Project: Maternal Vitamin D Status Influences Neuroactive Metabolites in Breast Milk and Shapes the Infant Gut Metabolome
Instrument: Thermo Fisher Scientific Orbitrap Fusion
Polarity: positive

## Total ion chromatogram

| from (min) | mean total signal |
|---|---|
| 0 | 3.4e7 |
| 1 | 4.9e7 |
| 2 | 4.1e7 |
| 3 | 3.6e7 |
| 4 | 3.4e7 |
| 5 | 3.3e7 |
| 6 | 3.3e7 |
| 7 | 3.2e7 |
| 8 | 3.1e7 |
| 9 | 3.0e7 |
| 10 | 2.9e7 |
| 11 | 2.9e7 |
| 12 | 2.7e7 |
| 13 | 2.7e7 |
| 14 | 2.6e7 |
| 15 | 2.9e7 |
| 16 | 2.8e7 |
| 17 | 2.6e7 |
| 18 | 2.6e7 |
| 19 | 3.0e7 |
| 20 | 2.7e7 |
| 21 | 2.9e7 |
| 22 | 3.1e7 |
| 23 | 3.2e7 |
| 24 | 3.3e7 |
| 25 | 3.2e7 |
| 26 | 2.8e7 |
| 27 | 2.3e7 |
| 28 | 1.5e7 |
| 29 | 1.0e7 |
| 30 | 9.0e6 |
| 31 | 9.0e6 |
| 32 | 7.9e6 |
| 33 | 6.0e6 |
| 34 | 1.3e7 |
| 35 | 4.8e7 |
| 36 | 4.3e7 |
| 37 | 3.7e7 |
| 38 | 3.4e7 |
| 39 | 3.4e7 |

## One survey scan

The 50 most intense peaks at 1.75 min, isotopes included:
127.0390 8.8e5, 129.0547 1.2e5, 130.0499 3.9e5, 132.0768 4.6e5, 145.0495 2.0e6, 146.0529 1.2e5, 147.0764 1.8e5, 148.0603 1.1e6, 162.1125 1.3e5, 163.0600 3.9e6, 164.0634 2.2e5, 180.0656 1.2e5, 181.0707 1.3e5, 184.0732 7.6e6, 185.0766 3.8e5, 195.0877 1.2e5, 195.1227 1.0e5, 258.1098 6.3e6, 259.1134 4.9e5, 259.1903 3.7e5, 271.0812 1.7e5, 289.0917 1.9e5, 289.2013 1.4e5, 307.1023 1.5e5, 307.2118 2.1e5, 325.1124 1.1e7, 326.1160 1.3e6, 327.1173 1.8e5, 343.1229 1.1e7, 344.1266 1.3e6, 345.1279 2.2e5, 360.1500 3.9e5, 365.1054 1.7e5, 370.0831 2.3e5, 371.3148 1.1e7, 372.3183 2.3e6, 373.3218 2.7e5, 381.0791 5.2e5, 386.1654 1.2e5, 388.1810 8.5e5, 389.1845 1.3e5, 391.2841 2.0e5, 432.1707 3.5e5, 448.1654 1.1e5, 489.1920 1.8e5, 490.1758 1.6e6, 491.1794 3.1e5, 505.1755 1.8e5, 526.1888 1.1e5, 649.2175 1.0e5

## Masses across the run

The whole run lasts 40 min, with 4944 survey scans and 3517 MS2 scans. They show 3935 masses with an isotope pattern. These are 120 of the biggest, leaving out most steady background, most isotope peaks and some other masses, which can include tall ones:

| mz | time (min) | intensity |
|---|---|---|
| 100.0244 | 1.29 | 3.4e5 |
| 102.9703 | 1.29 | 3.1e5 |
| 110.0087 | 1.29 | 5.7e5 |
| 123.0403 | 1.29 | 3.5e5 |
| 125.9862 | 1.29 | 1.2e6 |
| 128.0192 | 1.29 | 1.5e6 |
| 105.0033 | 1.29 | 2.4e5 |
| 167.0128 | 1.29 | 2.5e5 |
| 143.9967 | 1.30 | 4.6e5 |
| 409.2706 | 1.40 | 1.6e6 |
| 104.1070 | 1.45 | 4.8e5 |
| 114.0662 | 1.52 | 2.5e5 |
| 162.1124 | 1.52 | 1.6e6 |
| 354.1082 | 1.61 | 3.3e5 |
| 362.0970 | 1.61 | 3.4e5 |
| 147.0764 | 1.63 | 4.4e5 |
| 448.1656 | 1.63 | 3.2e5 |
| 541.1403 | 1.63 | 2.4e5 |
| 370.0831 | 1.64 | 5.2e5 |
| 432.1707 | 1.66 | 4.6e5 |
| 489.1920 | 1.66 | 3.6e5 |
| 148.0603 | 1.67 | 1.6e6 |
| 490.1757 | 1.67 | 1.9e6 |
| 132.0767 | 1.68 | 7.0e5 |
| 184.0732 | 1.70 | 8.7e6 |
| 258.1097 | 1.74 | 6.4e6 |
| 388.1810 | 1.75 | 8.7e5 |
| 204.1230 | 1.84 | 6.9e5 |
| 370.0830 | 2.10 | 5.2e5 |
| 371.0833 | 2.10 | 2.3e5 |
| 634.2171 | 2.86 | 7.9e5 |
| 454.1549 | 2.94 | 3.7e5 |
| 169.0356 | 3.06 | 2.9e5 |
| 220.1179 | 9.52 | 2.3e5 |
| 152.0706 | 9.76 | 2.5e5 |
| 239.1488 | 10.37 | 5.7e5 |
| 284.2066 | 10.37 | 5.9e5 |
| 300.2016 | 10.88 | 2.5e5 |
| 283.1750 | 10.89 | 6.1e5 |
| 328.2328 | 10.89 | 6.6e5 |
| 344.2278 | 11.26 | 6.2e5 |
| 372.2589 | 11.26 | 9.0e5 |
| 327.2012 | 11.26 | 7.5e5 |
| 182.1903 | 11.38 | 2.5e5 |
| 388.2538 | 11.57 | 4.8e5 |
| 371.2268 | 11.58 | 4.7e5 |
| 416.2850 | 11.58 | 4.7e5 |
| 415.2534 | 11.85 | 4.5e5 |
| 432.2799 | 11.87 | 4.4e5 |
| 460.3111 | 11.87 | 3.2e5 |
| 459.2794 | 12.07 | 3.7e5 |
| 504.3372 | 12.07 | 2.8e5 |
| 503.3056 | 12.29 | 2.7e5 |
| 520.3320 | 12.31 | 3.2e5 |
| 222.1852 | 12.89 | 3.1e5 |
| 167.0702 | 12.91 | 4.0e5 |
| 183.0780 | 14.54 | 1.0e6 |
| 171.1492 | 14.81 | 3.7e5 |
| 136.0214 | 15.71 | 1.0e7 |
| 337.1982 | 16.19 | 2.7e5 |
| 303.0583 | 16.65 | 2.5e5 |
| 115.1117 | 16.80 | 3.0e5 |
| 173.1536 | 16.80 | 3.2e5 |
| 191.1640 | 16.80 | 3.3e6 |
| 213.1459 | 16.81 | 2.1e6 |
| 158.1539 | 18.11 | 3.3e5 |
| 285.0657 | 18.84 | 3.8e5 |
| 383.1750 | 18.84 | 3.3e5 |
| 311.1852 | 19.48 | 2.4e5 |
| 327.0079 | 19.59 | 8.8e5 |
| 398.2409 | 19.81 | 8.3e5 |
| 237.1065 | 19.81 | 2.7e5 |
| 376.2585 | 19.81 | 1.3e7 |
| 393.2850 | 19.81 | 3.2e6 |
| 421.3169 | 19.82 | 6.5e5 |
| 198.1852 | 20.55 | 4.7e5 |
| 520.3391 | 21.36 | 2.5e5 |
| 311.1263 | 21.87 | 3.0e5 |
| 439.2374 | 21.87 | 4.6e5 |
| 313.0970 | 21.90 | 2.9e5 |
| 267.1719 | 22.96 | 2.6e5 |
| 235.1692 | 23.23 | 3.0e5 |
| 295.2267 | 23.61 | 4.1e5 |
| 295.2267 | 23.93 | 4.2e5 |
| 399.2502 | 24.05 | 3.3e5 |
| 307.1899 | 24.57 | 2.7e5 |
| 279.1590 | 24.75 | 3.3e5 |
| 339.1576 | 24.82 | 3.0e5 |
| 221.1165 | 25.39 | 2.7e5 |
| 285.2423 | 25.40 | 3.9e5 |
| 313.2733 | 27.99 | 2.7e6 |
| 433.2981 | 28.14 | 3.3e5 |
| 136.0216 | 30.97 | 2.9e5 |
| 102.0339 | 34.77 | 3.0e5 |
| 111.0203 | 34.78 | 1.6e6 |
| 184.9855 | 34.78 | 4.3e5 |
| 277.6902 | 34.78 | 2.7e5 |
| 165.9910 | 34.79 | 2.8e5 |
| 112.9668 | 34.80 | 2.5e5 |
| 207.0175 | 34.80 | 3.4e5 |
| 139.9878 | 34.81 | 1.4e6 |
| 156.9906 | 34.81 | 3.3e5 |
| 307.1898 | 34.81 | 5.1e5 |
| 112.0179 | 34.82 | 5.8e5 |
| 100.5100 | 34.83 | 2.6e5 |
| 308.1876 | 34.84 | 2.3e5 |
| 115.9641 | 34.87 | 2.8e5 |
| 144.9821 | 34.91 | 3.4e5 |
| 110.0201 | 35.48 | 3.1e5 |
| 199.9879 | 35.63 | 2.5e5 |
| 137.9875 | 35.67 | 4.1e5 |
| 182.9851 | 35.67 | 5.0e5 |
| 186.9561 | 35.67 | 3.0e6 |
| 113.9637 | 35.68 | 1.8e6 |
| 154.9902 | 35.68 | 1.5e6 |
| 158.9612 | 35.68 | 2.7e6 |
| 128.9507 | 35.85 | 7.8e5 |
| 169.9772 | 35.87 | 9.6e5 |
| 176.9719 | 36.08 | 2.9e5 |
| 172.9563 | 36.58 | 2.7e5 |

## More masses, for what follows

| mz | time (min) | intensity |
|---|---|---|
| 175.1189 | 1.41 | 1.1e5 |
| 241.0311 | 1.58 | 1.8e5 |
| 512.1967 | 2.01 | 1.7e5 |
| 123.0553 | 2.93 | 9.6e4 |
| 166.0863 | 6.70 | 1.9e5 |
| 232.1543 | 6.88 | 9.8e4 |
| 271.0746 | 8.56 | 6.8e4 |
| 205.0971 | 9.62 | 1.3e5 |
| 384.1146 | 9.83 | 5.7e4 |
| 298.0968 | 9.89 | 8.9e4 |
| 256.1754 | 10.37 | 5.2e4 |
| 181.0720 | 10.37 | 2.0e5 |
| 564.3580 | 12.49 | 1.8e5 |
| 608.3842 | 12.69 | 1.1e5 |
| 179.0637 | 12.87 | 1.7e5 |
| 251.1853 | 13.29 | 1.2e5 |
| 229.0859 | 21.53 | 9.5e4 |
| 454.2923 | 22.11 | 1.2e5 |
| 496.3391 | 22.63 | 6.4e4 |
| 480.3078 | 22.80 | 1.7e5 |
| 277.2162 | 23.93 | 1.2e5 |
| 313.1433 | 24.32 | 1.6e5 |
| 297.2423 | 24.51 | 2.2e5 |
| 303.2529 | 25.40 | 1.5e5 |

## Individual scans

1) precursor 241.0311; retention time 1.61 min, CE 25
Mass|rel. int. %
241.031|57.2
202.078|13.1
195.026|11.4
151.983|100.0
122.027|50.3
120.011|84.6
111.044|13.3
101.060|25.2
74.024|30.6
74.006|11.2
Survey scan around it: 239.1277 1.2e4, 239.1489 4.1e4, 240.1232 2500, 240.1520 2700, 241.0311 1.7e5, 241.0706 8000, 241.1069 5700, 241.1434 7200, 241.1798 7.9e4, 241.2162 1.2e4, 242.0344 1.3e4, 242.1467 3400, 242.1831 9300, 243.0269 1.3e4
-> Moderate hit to Cystine, NC(CSSCC(N)C(=O)O)C(=O)O; C6H12N2O4S2 as [M+H]+. The formula is firmer than the structure.
Fragment ions:
- 241.031: precursor
- 195.026: C5H11N2O2S2+ (loss of CH2O2)
- 151.983: C3H6NO2S2+ (loss of C3H7NO2)
- 122.027: C3H8NO2S+
- 120.011: C3H6NO2S+
- 74.024: C2H4NO2+
- 74.006: C2H4NS+

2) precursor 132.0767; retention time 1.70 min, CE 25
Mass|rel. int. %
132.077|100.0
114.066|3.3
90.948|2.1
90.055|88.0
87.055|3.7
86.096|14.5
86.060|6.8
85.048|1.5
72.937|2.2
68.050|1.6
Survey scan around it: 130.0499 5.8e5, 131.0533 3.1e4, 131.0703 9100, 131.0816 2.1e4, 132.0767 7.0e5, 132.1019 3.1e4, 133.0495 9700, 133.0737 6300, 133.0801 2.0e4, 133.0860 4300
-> [M+H]+ of C4H9N3O2, probably Creatine, CN(CC(=O)O)C(=N)N. (p = 0.88).
Fragment ions:
- 132.077: precursor
- 90.055: C3H8NO2+ (loss of CH2N2)
- 87.055: C3H7N2O+ (loss of CH3NO)
Structure candidates for C4H9N3O2 [M+H]+, most likely first:
- Creatine, CN(CC(=O)O)C(=N)N 0.88
- not listed 0.12

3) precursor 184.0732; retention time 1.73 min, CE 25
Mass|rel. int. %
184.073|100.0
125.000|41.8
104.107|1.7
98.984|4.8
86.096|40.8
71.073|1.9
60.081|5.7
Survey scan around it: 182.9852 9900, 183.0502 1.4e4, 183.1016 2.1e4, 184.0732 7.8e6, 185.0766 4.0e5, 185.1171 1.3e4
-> C5H15NO4P, seen as [M]+. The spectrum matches Phosphocholine, C[N+](C)(C)CCOP(=O)(O)O (MSI level 2). A positional isomer or stereoisomer could give the same spectrum.
Fragment ions:
- 184.073: precursor
- 125.000: C2H6O4P+ (loss of C3H9N)
- 104.107: C5H14NO+ choline
- 98.984: H4O4P+ (loss of C5H11N)
- 86.096: C5H12N+ (loss of H3PO4)
- 60.081: C3H10N+ protonated trimethylamine

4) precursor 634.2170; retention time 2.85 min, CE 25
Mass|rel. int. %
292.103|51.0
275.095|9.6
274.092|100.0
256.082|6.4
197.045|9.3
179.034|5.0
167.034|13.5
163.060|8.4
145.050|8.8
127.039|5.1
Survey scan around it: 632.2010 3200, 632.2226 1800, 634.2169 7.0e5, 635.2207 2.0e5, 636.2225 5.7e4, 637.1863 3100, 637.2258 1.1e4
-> [M+H]+ of C23H39NO19: Glycan 3'-Sialyllactose, CC(=O)NC1C(O)CC(OC2C(O)C(CO)OC(OC3C(CO)OC(O)C(O)C3O)C2O)(C(=O)O)OC1C(O)C(O)CO, or an isomer much like it. (p = 1.00).
Fragment ions:
- 292.103: C11H18NO8+
- 274.092: C11H16NO7+
- 256.082: C11H14NO6+
- 197.045: C9H9O5+
- 179.034: C9H7O4+
- 167.034: C8H7O4+
- 163.060: C6H11O5+
- 145.050: C6H9O4+
- 127.039: C6H7O3+
Structure candidates for C23H39NO19 [M+H]+, most likely first:
- Glycan 3'-Sialyllactose, CC(=O)NC1C(O)CC(OC2C(O)C(CO)OC(OC3C(CO)OC(O)C(O)C3O)C2O)(C(=O)O)OC1C(O)C(O)CO 0.15
- 3'-Sialyllactose, CC(=O)NC1C(O)CC(OC2C(O)C(CO)OC(OC(C(O)CO)C(O)C(O)C=O)C2O)(C(=O)O)OC1C(O)C(O)CO 0.07
- Glycan 6'-Sialyllactose, CC(=O)NC1C(O)CC(OCC2OC(OC3C(CO)OC(O)C(O)C3O)C(O)C(O)C2O)(C(=O)O)OC1C(O)C(O)CO 0.06
- CC(=O)NC1C(O)CC(OC2C(O)C(CO)OC(OC3C(O)C(O)OC(CO)C3O)C2O)(C(=O)O)OC1C(O)C(O)CO 0.03
- CC(=O)NC1C(O)CC(OCC2OC(OC(C(O)CO)C(O)C(O)C=O)C(O)C(O)C2O)(C(=O)O)OC1C(O)C(O)CO 0.03
- not listed 0.66

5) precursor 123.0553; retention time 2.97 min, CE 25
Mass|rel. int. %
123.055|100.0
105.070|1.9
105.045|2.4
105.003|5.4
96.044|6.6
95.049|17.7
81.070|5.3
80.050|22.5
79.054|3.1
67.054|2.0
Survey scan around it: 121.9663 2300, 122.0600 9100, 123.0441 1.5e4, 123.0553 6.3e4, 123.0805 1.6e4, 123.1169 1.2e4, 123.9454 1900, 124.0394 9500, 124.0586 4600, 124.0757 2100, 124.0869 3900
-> [M+H]+ of C6H6N2O, probably Nicotinamide, NC(=O)c1cccnc1. (p = 0.77).
Fragment ions:
- 123.055: precursor
- 105.045: C6H5N2+ (loss of H2O)
- 96.044: C5H6NO+ (loss of HCN)
- 80.050: C5H6N+ (loss of HNCO)
- 67.054: C5H7+ (loss of CN2O)
Structure candidates for C6H6N2O [M+H]+, most likely first:
- Nicotinamide, NC(=O)c1cccnc1 0.77
- Isonicotinamide, NC(=O)c1ccncc1 0.05
- N-(azepin-2-ylidene)hydroxylamine, ON=c1cccccn1 0.04
- not listed 0.14

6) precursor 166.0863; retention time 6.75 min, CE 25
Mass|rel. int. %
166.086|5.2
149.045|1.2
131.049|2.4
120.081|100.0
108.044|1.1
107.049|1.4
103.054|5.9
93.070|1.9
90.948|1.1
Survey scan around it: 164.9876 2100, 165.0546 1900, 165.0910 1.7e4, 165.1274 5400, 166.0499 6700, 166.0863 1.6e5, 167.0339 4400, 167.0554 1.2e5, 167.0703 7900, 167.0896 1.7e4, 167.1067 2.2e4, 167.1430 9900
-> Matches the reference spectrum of Phenylalanine. Formula C9H11NO2, ion [M+H]+, structure NC(Cc1ccccc1)C(=O)O. Regioisomers cannot be ruled out by MS2.
Fragment ions:
- 166.086: precursor
- 131.049: C9H7O+ (loss of H2O + NH3)
- 120.081: C8H10N+ (loss of CH2O2)
- 107.049: C7H7O+ (loss of C2H5NO)
- 103.054: C8H7+ (loss of CH5NO2)
- 93.070: C7H9+ (loss of C2H3NO2)

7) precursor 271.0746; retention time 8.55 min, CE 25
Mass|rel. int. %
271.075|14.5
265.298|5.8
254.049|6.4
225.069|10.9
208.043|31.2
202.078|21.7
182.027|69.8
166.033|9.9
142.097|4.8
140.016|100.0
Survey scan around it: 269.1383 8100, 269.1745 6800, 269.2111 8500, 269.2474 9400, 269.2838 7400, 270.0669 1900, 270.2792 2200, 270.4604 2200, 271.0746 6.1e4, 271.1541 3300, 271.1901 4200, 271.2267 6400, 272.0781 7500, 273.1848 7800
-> [M+H]+ of C11H14N2O4S, probably 3-(Cystein-S-yl)paracetamol, CC(=O)Nc1ccc(O)c(SCC(N)C(=O)O)c1. (p = 0.73).
Fragment ions:
- 271.075: precursor
- 254.049: C11H12NO4S+ (loss of NH3)
- 225.069: C10H13N2O2S+ (loss of CH2O2)
- 208.043: C10H10NO2S+ (loss of CH5NO2)
- 182.027: C8H8NO2S+ from *Sc1cc(NC(C)=O)ccc1O
- 166.033: C8H8NOS+
- 140.016: C6H6NOS+
Structure candidates for C11H14N2O4S [M+H]+, most likely first:
- 3-(Cystein-S-yl)paracetamol, CC(=O)Nc1ccc(O)c(SCC(N)C(=O)O)c1 0.73
- CC(=O)Nc1ccc(O)cc1SCC(N)C(=O)O 0.04
- not listed 0.23

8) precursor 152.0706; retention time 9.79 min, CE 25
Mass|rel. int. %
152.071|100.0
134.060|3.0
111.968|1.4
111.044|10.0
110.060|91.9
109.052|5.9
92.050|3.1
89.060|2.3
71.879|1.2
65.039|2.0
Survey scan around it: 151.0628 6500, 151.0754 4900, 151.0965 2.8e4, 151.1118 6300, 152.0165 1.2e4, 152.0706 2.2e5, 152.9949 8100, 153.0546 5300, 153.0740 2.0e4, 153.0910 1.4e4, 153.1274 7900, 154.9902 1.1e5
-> [M+H]+, C8H9NO2, c1cc(NC(C)=O)ccc1O, Acetaminophen [level 2] Could also be 3-Acetamidophenol (CC(=O)Nc1cccc(O)c1).
Fragment ions:
- 152.071: precursor
- 134.060: C8H8NO+ (loss of H2O)
- 111.044: C6H7O2+ (loss of C2H3N)
- 110.060: C6H8NO+ (loss of C2H2O)
- 92.050: C6H6N+ (loss of C2H4O2)
- 65.039: C5H5+ (loss of C3H5NO2)

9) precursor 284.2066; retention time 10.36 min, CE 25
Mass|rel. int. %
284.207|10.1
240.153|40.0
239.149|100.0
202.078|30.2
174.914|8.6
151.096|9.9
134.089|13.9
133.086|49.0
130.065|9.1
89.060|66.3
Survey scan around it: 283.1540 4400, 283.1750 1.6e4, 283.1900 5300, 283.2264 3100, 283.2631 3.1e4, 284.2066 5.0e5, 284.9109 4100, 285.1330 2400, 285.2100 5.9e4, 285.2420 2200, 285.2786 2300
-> Tentatively 3,6,9,12,15-Pentaoxaheptadecan-1-ol, CCOCCOCCOCCOCCOCCO (C12H26O6, [M+NH4]+). (p = 0.52).
Fragment ions:
- 284.207: precursor
- 239.149: C10H23O6+ (loss of C2H7N)
- 151.096: C6H15O4+
- 133.086: C6H13O3+
- 89.060: C4H9O2+
Structure candidates for C12H26O6 [M+NH4]+, most likely first:
- 3,6,9,12,15-Pentaoxaheptadecan-1-ol, CCOCCOCCOCCOCCOCCO 0.52
- not listed 0.48

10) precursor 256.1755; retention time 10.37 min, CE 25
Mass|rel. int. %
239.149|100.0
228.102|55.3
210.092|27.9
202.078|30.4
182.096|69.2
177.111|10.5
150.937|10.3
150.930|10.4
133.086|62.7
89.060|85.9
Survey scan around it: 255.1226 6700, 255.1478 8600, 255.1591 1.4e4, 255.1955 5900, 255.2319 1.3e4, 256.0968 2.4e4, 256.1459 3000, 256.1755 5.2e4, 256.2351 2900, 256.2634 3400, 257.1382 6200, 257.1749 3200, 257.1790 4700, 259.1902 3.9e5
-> Tentatively pentaethylene glycol, OCCOCCOCCOCCOCCO (C10H22O6, [M+NH4]+). Another ion of the same compound would help confirm this. (p = 0.56).
Fragment ions:
- 239.149: C10H23O6+ (loss of NH3)
- 177.111: C8H17O4+
- 133.086: C6H13O3+
- 89.060: C4H9O2+

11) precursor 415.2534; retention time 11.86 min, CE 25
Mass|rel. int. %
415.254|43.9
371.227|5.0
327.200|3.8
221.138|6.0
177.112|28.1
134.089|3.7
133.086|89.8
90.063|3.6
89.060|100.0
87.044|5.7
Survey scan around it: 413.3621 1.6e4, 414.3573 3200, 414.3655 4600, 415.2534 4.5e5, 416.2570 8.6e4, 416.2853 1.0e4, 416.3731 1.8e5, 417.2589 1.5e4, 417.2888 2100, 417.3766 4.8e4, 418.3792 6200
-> C18H38O10, seen as [M+H]+. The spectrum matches Nonaethylene glycol, OCCOCCOCCOCCOCCOCCOCCOCCOCCO (MSI level 2). No standard was run, so an isomer is possible.
Fragment ions:
- 415.254: precursor
- 371.227: C16H35O9+ (loss of C2H4O)
- 327.200: C14H31O8+ from *OCCOCCOCCOCCOCCOCCOCCO
- 221.138: C10H21O5+ from *CCOCCOCCOCCOCCO
- 177.112: C8H17O4+ from *CCOCCOCCOCCO
- 133.086: C6H13O3+ from *CCOCCOCCO
- 89.060: C4H9O2+ from *CCOCCO
- 87.044: C4H7O2+

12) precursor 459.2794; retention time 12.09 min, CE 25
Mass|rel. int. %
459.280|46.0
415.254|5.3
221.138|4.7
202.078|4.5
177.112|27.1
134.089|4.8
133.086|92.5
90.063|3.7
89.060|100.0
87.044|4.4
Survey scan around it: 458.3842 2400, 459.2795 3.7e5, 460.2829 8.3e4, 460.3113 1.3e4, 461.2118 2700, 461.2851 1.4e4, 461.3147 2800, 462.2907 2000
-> [M+H]+ of C20H42O11. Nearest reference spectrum decaethylene glycol, OCCOCCOCCOCCOCCOCCOCCOCCOCCOCCO; the fit is partial, so an isomer is as likely.
Fragment ions:
- 459.280: precursor
- 415.254: C18H39O10+ (loss of C2H4O)
- 221.138: C10H21O5+
- 177.112: C8H17O4+
- 133.086: C6H13O3+
- 89.060: C4H9O2+
- 87.044: C4H7O2+

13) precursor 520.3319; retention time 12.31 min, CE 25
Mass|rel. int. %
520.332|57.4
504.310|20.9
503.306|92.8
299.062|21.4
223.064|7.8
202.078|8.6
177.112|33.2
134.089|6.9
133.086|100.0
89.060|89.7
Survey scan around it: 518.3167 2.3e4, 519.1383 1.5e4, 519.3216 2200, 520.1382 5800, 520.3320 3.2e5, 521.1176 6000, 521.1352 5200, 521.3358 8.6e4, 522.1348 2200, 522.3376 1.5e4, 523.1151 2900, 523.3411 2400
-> C22H46O12, [M+NH4]+: undecaethylene glycol or an isomer (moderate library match). OCCOCCOCCOCCOCCOCCOCCOCCOCCOCCOCCO.
Fragment ions:
- 520.332: precursor
- 503.306: C22H47O12+ (loss of NH3)
- 177.112: C8H17O4+
- 133.086: C6H13O3+
- 89.060: C4H9O2+

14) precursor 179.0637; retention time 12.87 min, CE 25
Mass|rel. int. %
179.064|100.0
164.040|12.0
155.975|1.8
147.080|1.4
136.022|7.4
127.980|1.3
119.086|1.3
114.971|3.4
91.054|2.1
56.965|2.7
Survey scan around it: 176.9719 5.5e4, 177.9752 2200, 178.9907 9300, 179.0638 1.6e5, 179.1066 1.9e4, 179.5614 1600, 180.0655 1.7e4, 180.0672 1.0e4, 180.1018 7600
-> Tentatively N,N-dimethyl-1,3-benzothiazol-2-amine, CN(C)c1nc2ccccc2s1 (C9H10N2S, [M+H]+). (p = 0.54).
Fragment ions:
- 179.064: precursor
- 164.040: C8H8N2S+•
- 136.022: C7H6NS+ (loss of C2H5N)
- 119.086: C9H11+ (loss of N2S)
- 91.054: C7H7+ (loss of C2H4N2S)
Structure candidates for C9H10N2S [M+H]+, most likely first:
- N,N-dimethyl-1,3-benzothiazol-2-amine, CN(C)c1nc2ccccc2s1 0.54
- not listed 0.46

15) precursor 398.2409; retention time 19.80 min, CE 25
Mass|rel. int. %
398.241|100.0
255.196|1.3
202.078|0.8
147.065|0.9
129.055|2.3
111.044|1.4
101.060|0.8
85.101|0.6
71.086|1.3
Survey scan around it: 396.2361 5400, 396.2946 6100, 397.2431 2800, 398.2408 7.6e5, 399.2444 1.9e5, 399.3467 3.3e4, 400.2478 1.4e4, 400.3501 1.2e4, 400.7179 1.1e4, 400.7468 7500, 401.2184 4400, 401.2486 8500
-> Tentatively CC(C)(C)C(=O)Nc1cc(NC(=O)C(C)(C)C)cc(NC(=O)C(C)(C)C)c1 (C21H33N3O3, [M+Na]+). Another ion of the same compound would help confirm this. (p = 0.61).
Fragment ions:
- 398.241: precursor
- 255.196: C15H27O3+
- 129.055: C6H9O3+
- 111.044: C6H7O2+
- 101.060: C5H9O2+
- 85.101: C6H13+
- 71.086: C5H11+

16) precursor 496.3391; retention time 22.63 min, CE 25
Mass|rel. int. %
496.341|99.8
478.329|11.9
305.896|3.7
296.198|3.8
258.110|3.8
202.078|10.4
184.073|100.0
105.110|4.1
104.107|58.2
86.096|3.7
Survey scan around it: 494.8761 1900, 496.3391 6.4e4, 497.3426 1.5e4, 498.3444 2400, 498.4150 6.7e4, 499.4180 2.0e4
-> Level 3: LPC 16:0 | C24H50NO7P | [M+H]+. The spectrum gives chain length, not branching or attachment site.
Fragment ions:
- 496.341: precursor
- 478.329: C24H49NO6P+ (loss of H2O)
- 184.073: C5H15NO4P+
- 104.107: C5H14NO+

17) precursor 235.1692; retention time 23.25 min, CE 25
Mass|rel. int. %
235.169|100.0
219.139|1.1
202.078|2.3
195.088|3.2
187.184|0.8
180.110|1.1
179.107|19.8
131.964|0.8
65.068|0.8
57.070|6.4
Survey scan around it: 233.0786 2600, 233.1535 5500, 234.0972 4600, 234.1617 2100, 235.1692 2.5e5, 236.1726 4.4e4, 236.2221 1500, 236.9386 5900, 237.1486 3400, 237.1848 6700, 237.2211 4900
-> [M+H]+ of C15H22O2; a weak lead is 3,5-Ditert-butyl-4-hydroxybenzaldehyde, CC(C)(C)c1cc(C=O)cc(C(C)(C)C)c1O or something close to it. (p = 0.56).
Fragment ions:
- 235.169: precursor
- 219.139: C14H19O2+ (loss of CH4)
- 179.107: C11H15O2+ (loss of C4H8)
- 57.070: C4H9+
Structure candidates for C15H22O2 [M+H]+, most likely first:
- 3,5-Ditert-butyl-4-hydroxybenzaldehyde, CC(C)(C)c1cc(C=O)cc(C(C)(C)C)c1O 0.43
- 3,5-Di-tert-butylsalicylaldehyde, CC(C)(C)c1cc(C=O)c(O)c(C(C)(C)C)c1 0.06
- not listed 0.51

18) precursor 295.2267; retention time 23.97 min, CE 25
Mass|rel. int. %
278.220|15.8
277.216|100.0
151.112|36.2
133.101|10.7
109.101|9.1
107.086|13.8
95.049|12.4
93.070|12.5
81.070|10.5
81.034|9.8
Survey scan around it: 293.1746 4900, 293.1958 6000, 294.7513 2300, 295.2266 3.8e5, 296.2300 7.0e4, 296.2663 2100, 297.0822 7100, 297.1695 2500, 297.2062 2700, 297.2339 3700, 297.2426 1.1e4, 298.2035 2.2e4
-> Tentatively the lipid FA 18:3;O (C18H30O3, [M+H]+). (p = 0.68).
Fragment ions:
- 277.216: C18H29O2+ (loss of H2O)
- 151.112: C10H15O+
- 133.101: C10H13+
- 109.101: C8H13+
- 107.086: C8H11+
- 95.049: C6H7O+
- 93.070: C7H9+
- 81.070: C6H9+
- 81.034: C5H5O+

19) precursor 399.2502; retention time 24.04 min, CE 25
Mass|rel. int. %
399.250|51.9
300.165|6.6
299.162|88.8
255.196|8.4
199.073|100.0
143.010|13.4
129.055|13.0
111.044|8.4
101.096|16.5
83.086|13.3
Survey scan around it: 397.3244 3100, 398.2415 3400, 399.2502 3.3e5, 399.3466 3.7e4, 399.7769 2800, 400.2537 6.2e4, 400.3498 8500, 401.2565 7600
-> Putatively Tri(butoxyethyl)phosphate (C18H39O7P, [M+H]+): CCCCOCCOP(=O)(OCCOCCCC)OCCOCCCC.
Fragment ions:
- 399.250: precursor
- 299.162: C12H28O6P+ from *OP(=O)(OCCOCCCC)OCCOCCCC
- 199.073: C6H16O5P+
- 143.010: C2H8O5P+
- 101.096: C6H13O+ from *CCOCCCC
- 83.086: C6H11+

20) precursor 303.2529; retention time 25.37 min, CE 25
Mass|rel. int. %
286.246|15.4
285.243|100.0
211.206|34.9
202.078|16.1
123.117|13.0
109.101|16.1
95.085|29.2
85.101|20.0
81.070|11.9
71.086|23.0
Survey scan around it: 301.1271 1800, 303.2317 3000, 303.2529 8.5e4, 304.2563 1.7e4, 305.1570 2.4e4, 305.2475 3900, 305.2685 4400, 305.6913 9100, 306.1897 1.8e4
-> C17H34O4, [M+H]+: MG 14:0 or an isomer (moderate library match). Branching and the place of the chain on the backbone are not determined.
Fragment ions:
- 285.243: C17H33O3+ (loss of H2O)
- 211.206: C14H27O+ (loss of C3H8O3)
- 123.117: C9H15+
- 109.101: C8H13+
- 95.085: C7H11+
- 85.101: C6H13+
- 81.070: C6H9+
- 71.086: C5H11+

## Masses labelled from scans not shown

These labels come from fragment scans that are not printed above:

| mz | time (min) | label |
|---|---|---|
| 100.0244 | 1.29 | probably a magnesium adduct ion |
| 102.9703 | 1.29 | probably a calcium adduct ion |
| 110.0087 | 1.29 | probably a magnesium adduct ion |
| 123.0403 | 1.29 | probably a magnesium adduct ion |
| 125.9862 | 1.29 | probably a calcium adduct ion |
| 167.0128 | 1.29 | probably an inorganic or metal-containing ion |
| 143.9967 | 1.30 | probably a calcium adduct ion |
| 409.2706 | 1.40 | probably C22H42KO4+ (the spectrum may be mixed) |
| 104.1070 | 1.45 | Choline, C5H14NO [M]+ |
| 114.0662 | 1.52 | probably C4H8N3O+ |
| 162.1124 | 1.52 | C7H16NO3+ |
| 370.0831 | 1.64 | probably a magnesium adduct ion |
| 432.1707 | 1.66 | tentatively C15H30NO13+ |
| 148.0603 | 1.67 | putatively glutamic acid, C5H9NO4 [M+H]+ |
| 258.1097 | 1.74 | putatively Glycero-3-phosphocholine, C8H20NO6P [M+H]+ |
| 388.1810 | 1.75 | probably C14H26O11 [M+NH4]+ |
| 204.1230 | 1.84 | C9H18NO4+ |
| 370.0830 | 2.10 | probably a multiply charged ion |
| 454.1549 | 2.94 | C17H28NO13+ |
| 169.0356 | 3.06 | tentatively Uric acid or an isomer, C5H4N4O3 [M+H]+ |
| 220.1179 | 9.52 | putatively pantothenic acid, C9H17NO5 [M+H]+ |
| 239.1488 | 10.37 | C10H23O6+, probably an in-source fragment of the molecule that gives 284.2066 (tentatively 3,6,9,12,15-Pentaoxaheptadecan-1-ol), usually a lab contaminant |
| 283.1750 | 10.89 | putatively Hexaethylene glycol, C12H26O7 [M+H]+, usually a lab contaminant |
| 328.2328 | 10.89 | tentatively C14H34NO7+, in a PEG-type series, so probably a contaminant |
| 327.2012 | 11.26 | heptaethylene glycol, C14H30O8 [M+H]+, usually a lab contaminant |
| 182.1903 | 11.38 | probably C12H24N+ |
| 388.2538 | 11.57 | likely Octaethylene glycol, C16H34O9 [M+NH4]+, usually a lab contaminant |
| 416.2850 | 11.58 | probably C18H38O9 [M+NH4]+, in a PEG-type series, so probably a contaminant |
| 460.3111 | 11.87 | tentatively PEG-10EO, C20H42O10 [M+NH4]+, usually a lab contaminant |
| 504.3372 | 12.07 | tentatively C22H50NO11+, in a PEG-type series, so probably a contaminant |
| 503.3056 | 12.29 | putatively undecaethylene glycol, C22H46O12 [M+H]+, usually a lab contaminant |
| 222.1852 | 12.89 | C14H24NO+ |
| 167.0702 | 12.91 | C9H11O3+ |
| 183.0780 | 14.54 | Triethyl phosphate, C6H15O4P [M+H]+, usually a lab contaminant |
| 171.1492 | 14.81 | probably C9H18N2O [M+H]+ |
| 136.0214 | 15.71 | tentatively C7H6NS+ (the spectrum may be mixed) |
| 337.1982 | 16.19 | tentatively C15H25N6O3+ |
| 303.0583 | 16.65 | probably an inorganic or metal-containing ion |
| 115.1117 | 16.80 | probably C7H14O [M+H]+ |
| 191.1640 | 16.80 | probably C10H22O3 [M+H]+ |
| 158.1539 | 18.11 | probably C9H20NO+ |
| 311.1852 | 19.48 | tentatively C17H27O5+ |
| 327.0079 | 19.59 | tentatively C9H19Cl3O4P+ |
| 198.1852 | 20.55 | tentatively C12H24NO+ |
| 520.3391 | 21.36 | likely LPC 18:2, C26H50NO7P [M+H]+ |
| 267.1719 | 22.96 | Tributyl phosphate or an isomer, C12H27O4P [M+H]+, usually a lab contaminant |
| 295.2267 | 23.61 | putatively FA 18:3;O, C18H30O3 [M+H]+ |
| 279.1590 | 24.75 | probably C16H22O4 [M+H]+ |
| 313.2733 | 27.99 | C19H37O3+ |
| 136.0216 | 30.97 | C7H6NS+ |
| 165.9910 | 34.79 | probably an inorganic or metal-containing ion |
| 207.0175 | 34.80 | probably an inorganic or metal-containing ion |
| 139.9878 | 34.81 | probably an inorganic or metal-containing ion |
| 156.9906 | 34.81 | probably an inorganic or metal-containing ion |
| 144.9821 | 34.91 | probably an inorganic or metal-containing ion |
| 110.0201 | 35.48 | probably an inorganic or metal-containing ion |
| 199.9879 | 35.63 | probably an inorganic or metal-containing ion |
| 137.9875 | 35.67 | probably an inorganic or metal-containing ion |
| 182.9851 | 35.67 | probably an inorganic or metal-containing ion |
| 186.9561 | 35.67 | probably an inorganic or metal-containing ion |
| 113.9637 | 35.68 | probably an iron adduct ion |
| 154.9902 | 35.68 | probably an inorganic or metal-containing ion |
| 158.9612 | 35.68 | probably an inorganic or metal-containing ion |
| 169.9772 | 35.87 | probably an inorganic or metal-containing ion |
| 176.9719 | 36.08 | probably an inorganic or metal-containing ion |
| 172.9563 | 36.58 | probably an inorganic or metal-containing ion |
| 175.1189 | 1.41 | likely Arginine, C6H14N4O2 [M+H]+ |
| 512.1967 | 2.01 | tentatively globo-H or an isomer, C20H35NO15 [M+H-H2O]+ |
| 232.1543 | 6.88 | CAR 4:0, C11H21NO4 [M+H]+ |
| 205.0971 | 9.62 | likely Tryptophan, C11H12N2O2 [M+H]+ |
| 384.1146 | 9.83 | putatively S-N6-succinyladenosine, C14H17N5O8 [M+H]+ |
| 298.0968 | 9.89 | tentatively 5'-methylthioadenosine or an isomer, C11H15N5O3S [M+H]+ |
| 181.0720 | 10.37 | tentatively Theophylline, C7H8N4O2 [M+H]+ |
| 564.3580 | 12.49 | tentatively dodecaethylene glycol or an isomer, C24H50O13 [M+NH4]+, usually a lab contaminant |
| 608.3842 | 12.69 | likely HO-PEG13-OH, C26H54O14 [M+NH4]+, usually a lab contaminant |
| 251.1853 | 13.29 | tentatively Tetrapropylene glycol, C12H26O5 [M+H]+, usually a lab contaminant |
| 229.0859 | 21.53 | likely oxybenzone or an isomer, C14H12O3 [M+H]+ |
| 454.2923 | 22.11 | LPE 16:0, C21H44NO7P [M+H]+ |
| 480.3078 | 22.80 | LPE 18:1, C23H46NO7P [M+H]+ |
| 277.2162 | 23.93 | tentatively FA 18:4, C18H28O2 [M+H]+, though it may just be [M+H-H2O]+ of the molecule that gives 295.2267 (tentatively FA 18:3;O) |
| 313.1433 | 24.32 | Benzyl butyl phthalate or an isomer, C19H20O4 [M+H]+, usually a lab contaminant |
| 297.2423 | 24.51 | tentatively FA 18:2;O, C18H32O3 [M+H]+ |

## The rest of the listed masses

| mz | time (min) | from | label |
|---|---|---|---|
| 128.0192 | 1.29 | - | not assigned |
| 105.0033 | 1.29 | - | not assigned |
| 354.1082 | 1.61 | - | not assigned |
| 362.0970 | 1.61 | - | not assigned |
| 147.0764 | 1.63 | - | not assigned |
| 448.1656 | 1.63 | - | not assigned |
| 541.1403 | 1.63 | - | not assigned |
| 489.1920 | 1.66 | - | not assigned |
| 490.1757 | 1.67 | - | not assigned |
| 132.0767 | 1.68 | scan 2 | likely Creatine, C4H9N3O2 [M+H]+ |
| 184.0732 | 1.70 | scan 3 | putatively Phosphocholine, C5H15NO4P [M]+ |
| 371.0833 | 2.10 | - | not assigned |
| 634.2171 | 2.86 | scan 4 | Glycan 3'-Sialyllactose or an isomer, C23H39NO19 [M+H]+ |
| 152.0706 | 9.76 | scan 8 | putatively Acetaminophen or an isomer, C8H9NO2 [M+H]+ |
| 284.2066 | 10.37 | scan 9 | tentatively 3,6,9,12,15-Pentaoxaheptadecan-1-ol, C12H26O6 [M+NH4]+, usually a lab contaminant |
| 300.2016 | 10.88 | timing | probably [M+NH4]+ of the molecule that gives 283.1750 (putatively Hexaethylene glycol), usually a lab contaminant |
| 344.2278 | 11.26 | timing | probably [M+NH4]+ of the molecule that gives 327.2012 (heptaethylene glycol), usually a lab contaminant |
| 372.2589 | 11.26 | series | probably an ethoxylated polymer, one of a series with steps of C2H4O |
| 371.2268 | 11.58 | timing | probably [M+H]+ of the molecule that gives 388.2538 (likely Octaethylene glycol), usually a lab contaminant |
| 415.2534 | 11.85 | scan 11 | putatively Nonaethylene glycol, C18H38O10 [M+H]+, usually a lab contaminant |
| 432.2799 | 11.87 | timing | probably [M+NH4]+ of the molecule that gives 415.2534 (putatively Nonaethylene glycol), usually a lab contaminant |
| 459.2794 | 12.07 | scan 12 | tentatively decaethylene glycol or an isomer, C20H42O11 [M+H]+, usually a lab contaminant |
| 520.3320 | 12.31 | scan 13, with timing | probably [M+NH4]+ of the molecule that gives 503.3056 (putatively undecaethylene glycol), usually a lab contaminant |
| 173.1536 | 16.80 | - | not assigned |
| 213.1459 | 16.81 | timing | probably [M+Na]+ of the molecule that gives 191.1640 (C10H22O3) |
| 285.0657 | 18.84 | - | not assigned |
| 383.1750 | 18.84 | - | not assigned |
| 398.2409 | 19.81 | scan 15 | tentatively CC(C)(C)C(=O)Nc1cc(NC(=O)C(C)(C)C)cc(NC(=O)C(C)(C)C)c1, C21H33N3O3 [M+Na]+, usually a lab contaminant |
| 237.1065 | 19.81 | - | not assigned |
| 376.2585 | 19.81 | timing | probably [M+H]+ of the molecule that gives 398.2409 (C21H33N3O3), usually a lab contaminant |
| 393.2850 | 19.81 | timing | probably [M+NH4]+ of the molecule that gives 398.2409 (C21H33N3O3), usually a lab contaminant |
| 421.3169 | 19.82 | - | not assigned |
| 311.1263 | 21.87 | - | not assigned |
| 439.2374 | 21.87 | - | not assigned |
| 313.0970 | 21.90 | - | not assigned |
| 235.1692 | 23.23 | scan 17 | tentatively 3,5-Ditert-butyl-4-hydroxybenzaldehyde or an isomer, C15H22O2 [M+H]+, usually a lab contaminant |
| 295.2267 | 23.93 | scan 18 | tentatively FA 18:3;O, C18H30O3 [M+H]+ |
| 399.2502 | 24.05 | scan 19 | putatively Tri(butoxyethyl)phosphate, C18H39O7P [M+H]+, usually a lab contaminant |
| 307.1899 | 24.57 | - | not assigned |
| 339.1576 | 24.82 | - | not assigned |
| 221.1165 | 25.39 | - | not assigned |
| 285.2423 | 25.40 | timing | probably [M+H-H2O]+ of the molecule that gives 303.2529 (tentatively MG 14:0 or an isomer) |
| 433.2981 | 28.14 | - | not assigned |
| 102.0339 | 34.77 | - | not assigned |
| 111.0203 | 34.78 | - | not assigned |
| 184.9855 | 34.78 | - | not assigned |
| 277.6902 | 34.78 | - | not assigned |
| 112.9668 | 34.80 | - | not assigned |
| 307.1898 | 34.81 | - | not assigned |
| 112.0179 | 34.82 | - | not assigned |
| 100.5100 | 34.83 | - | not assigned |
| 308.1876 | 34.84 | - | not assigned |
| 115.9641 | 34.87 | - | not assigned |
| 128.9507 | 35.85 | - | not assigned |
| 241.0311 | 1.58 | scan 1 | tentatively Cystine or an isomer, C6H12N2O4S2 [M+H]+ |
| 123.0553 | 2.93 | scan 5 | likely Nicotinamide, C6H6N2O [M+H]+ |
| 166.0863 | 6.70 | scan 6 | putatively Phenylalanine, C9H11NO2 [M+H]+ |
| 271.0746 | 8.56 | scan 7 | likely 3-(Cystein-S-yl)paracetamol, C11H14N2O4S [M+H]+ |
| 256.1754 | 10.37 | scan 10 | tentatively pentaethylene glycol, C10H22O6 [M+NH4]+, usually a lab contaminant |
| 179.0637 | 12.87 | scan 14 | tentatively N,N-dimethyl-1,3-benzothiazol-2-amine, C9H10N2S [M+H]+, usually a lab contaminant |
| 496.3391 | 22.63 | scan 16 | LPC 16:0, C24H50NO7P [M+H]+ |
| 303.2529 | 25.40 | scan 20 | tentatively MG 14:0 or an isomer, C17H34O4 [M+H]+ |

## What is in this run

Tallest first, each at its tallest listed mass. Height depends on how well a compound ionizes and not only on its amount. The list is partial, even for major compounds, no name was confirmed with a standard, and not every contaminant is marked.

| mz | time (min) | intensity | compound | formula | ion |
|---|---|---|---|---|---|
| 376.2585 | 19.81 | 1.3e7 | tentatively CC(C)(C)C(=O)Nc1cc(NC(=O)C(C)(C)C)cc(NC(=O)C(C)(C)C)c1, usually a lab contaminant | C21H33N3O3 | probably [M+H]+ |
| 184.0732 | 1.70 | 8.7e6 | putatively Phosphocholine | C5H15NO4P | [M]+ |
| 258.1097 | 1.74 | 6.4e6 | putatively Glycero-3-phosphocholine | C8H20NO6P | [M+H]+ |
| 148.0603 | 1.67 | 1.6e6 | putatively glutamic acid | C5H9NO4 | [M+H]+ |
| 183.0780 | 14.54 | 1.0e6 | Triethyl phosphate, usually a lab contaminant | C6H15O4P | [M+H]+ |
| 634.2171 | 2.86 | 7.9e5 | Glycan 3'-Sialyllactose or an isomer | C23H39NO19 | [M+H]+ |
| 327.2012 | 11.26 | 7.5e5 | heptaethylene glycol, usually a lab contaminant | C14H30O8 | [M+H]+ |
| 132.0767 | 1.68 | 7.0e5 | likely Creatine | C4H9N3O2 | [M+H]+ |
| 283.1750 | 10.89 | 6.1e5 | putatively Hexaethylene glycol, usually a lab contaminant | C12H26O7 | [M+H]+ |
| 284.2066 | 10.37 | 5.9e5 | tentatively 3,6,9,12,15-Pentaoxaheptadecan-1-ol, usually a lab contaminant | C12H26O6 | [M+NH4]+ |
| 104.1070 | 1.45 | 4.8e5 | Choline | C5H14NO | [M]+ |
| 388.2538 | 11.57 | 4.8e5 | likely Octaethylene glycol, usually a lab contaminant | C16H34O9 | [M+NH4]+ |
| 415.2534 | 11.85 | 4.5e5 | putatively Nonaethylene glycol, usually a lab contaminant | C18H38O10 | [M+H]+ |
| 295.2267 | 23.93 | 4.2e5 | tentatively FA 18:3;O | C18H30O3 | [M+H]+ |
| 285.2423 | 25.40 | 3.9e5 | tentatively MG 14:0 or an isomer | C17H34O4 | probably [M+H-H2O]+ |
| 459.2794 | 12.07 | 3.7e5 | tentatively decaethylene glycol or an isomer, usually a lab contaminant | C20H42O11 | [M+H]+ |
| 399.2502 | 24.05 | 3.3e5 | putatively Tri(butoxyethyl)phosphate, usually a lab contaminant | C18H39O7P | [M+H]+ |
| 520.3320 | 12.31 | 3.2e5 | putatively undecaethylene glycol, usually a lab contaminant | C22H46O12 | probably [M+NH4]+ |
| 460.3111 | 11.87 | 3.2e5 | tentatively PEG-10EO, usually a lab contaminant | C20H42O10 | [M+NH4]+ |
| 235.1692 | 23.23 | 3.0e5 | tentatively 3,5-Ditert-butyl-4-hydroxybenzaldehyde or an isomer, usually a lab contaminant | C15H22O2 | [M+H]+ |
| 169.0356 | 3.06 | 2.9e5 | tentatively Uric acid or an isomer | C5H4N4O3 | [M+H]+ |
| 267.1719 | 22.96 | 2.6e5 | Tributyl phosphate or an isomer, usually a lab contaminant | C12H27O4P | [M+H]+ |
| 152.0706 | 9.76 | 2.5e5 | putatively Acetaminophen or an isomer | C8H9NO2 | [M+H]+ |
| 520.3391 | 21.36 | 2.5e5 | likely LPC 18:2 | C26H50NO7P | [M+H]+ |
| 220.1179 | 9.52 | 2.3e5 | putatively pantothenic acid | C9H17NO5 | [M+H]+ |
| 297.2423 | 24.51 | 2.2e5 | tentatively FA 18:2;O | C18H32O3 | [M+H]+ |
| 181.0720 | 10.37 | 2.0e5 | tentatively Theophylline | C7H8N4O2 | [M+H]+ |
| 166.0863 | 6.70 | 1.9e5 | putatively Phenylalanine | C9H11NO2 | [M+H]+ |
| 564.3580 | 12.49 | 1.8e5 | tentatively dodecaethylene glycol or an isomer, usually a lab contaminant | C24H50O13 | [M+NH4]+ |
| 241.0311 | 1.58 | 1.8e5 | tentatively Cystine or an isomer | C6H12N2O4S2 | [M+H]+ |
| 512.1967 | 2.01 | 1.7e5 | tentatively globo-H or an isomer | C20H35NO15 | [M+H-H2O]+ |
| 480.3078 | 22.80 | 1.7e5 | LPE 18:1 | C23H46NO7P | [M+H]+ |
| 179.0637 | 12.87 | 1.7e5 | tentatively N,N-dimethyl-1,3-benzothiazol-2-amine, usually a lab contaminant | C9H10N2S | [M+H]+ |
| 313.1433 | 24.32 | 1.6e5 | Benzyl butyl phthalate or an isomer, usually a lab contaminant | C19H20O4 | [M+H]+ |
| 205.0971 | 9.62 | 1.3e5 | likely Tryptophan | C11H12N2O2 | [M+H]+ |
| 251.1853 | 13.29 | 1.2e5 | tentatively Tetrapropylene glycol, usually a lab contaminant | C12H26O5 | [M+H]+ |
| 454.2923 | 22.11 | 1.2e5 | LPE 16:0 | C21H44NO7P | [M+H]+ |
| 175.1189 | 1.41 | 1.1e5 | likely Arginine | C6H14N4O2 | [M+H]+ |
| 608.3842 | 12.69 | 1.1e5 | likely HO-PEG13-OH, usually a lab contaminant | C26H54O14 | [M+NH4]+ |
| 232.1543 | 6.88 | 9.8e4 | CAR 4:0 | C11H21NO4 | [M+H]+ |
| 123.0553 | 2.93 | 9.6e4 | likely Nicotinamide | C6H6N2O | [M+H]+ |
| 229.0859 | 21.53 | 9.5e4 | likely oxybenzone or an isomer | C14H12O3 | [M+H]+ |
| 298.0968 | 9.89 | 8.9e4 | tentatively 5'-methylthioadenosine or an isomer | C11H15N5O3S | [M+H]+ |
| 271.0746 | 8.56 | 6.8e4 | likely 3-(Cystein-S-yl)paracetamol | C11H14N2O4S | [M+H]+ |
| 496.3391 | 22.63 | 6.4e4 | LPC 16:0 | C24H50NO7P | [M+H]+ |
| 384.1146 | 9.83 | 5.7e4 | putatively S-N6-succinyladenosine | C14H17N5O8 | [M+H]+ |
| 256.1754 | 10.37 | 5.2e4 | tentatively pentaethylene glycol, usually a lab contaminant | C10H22O6 | [M+NH4]+ |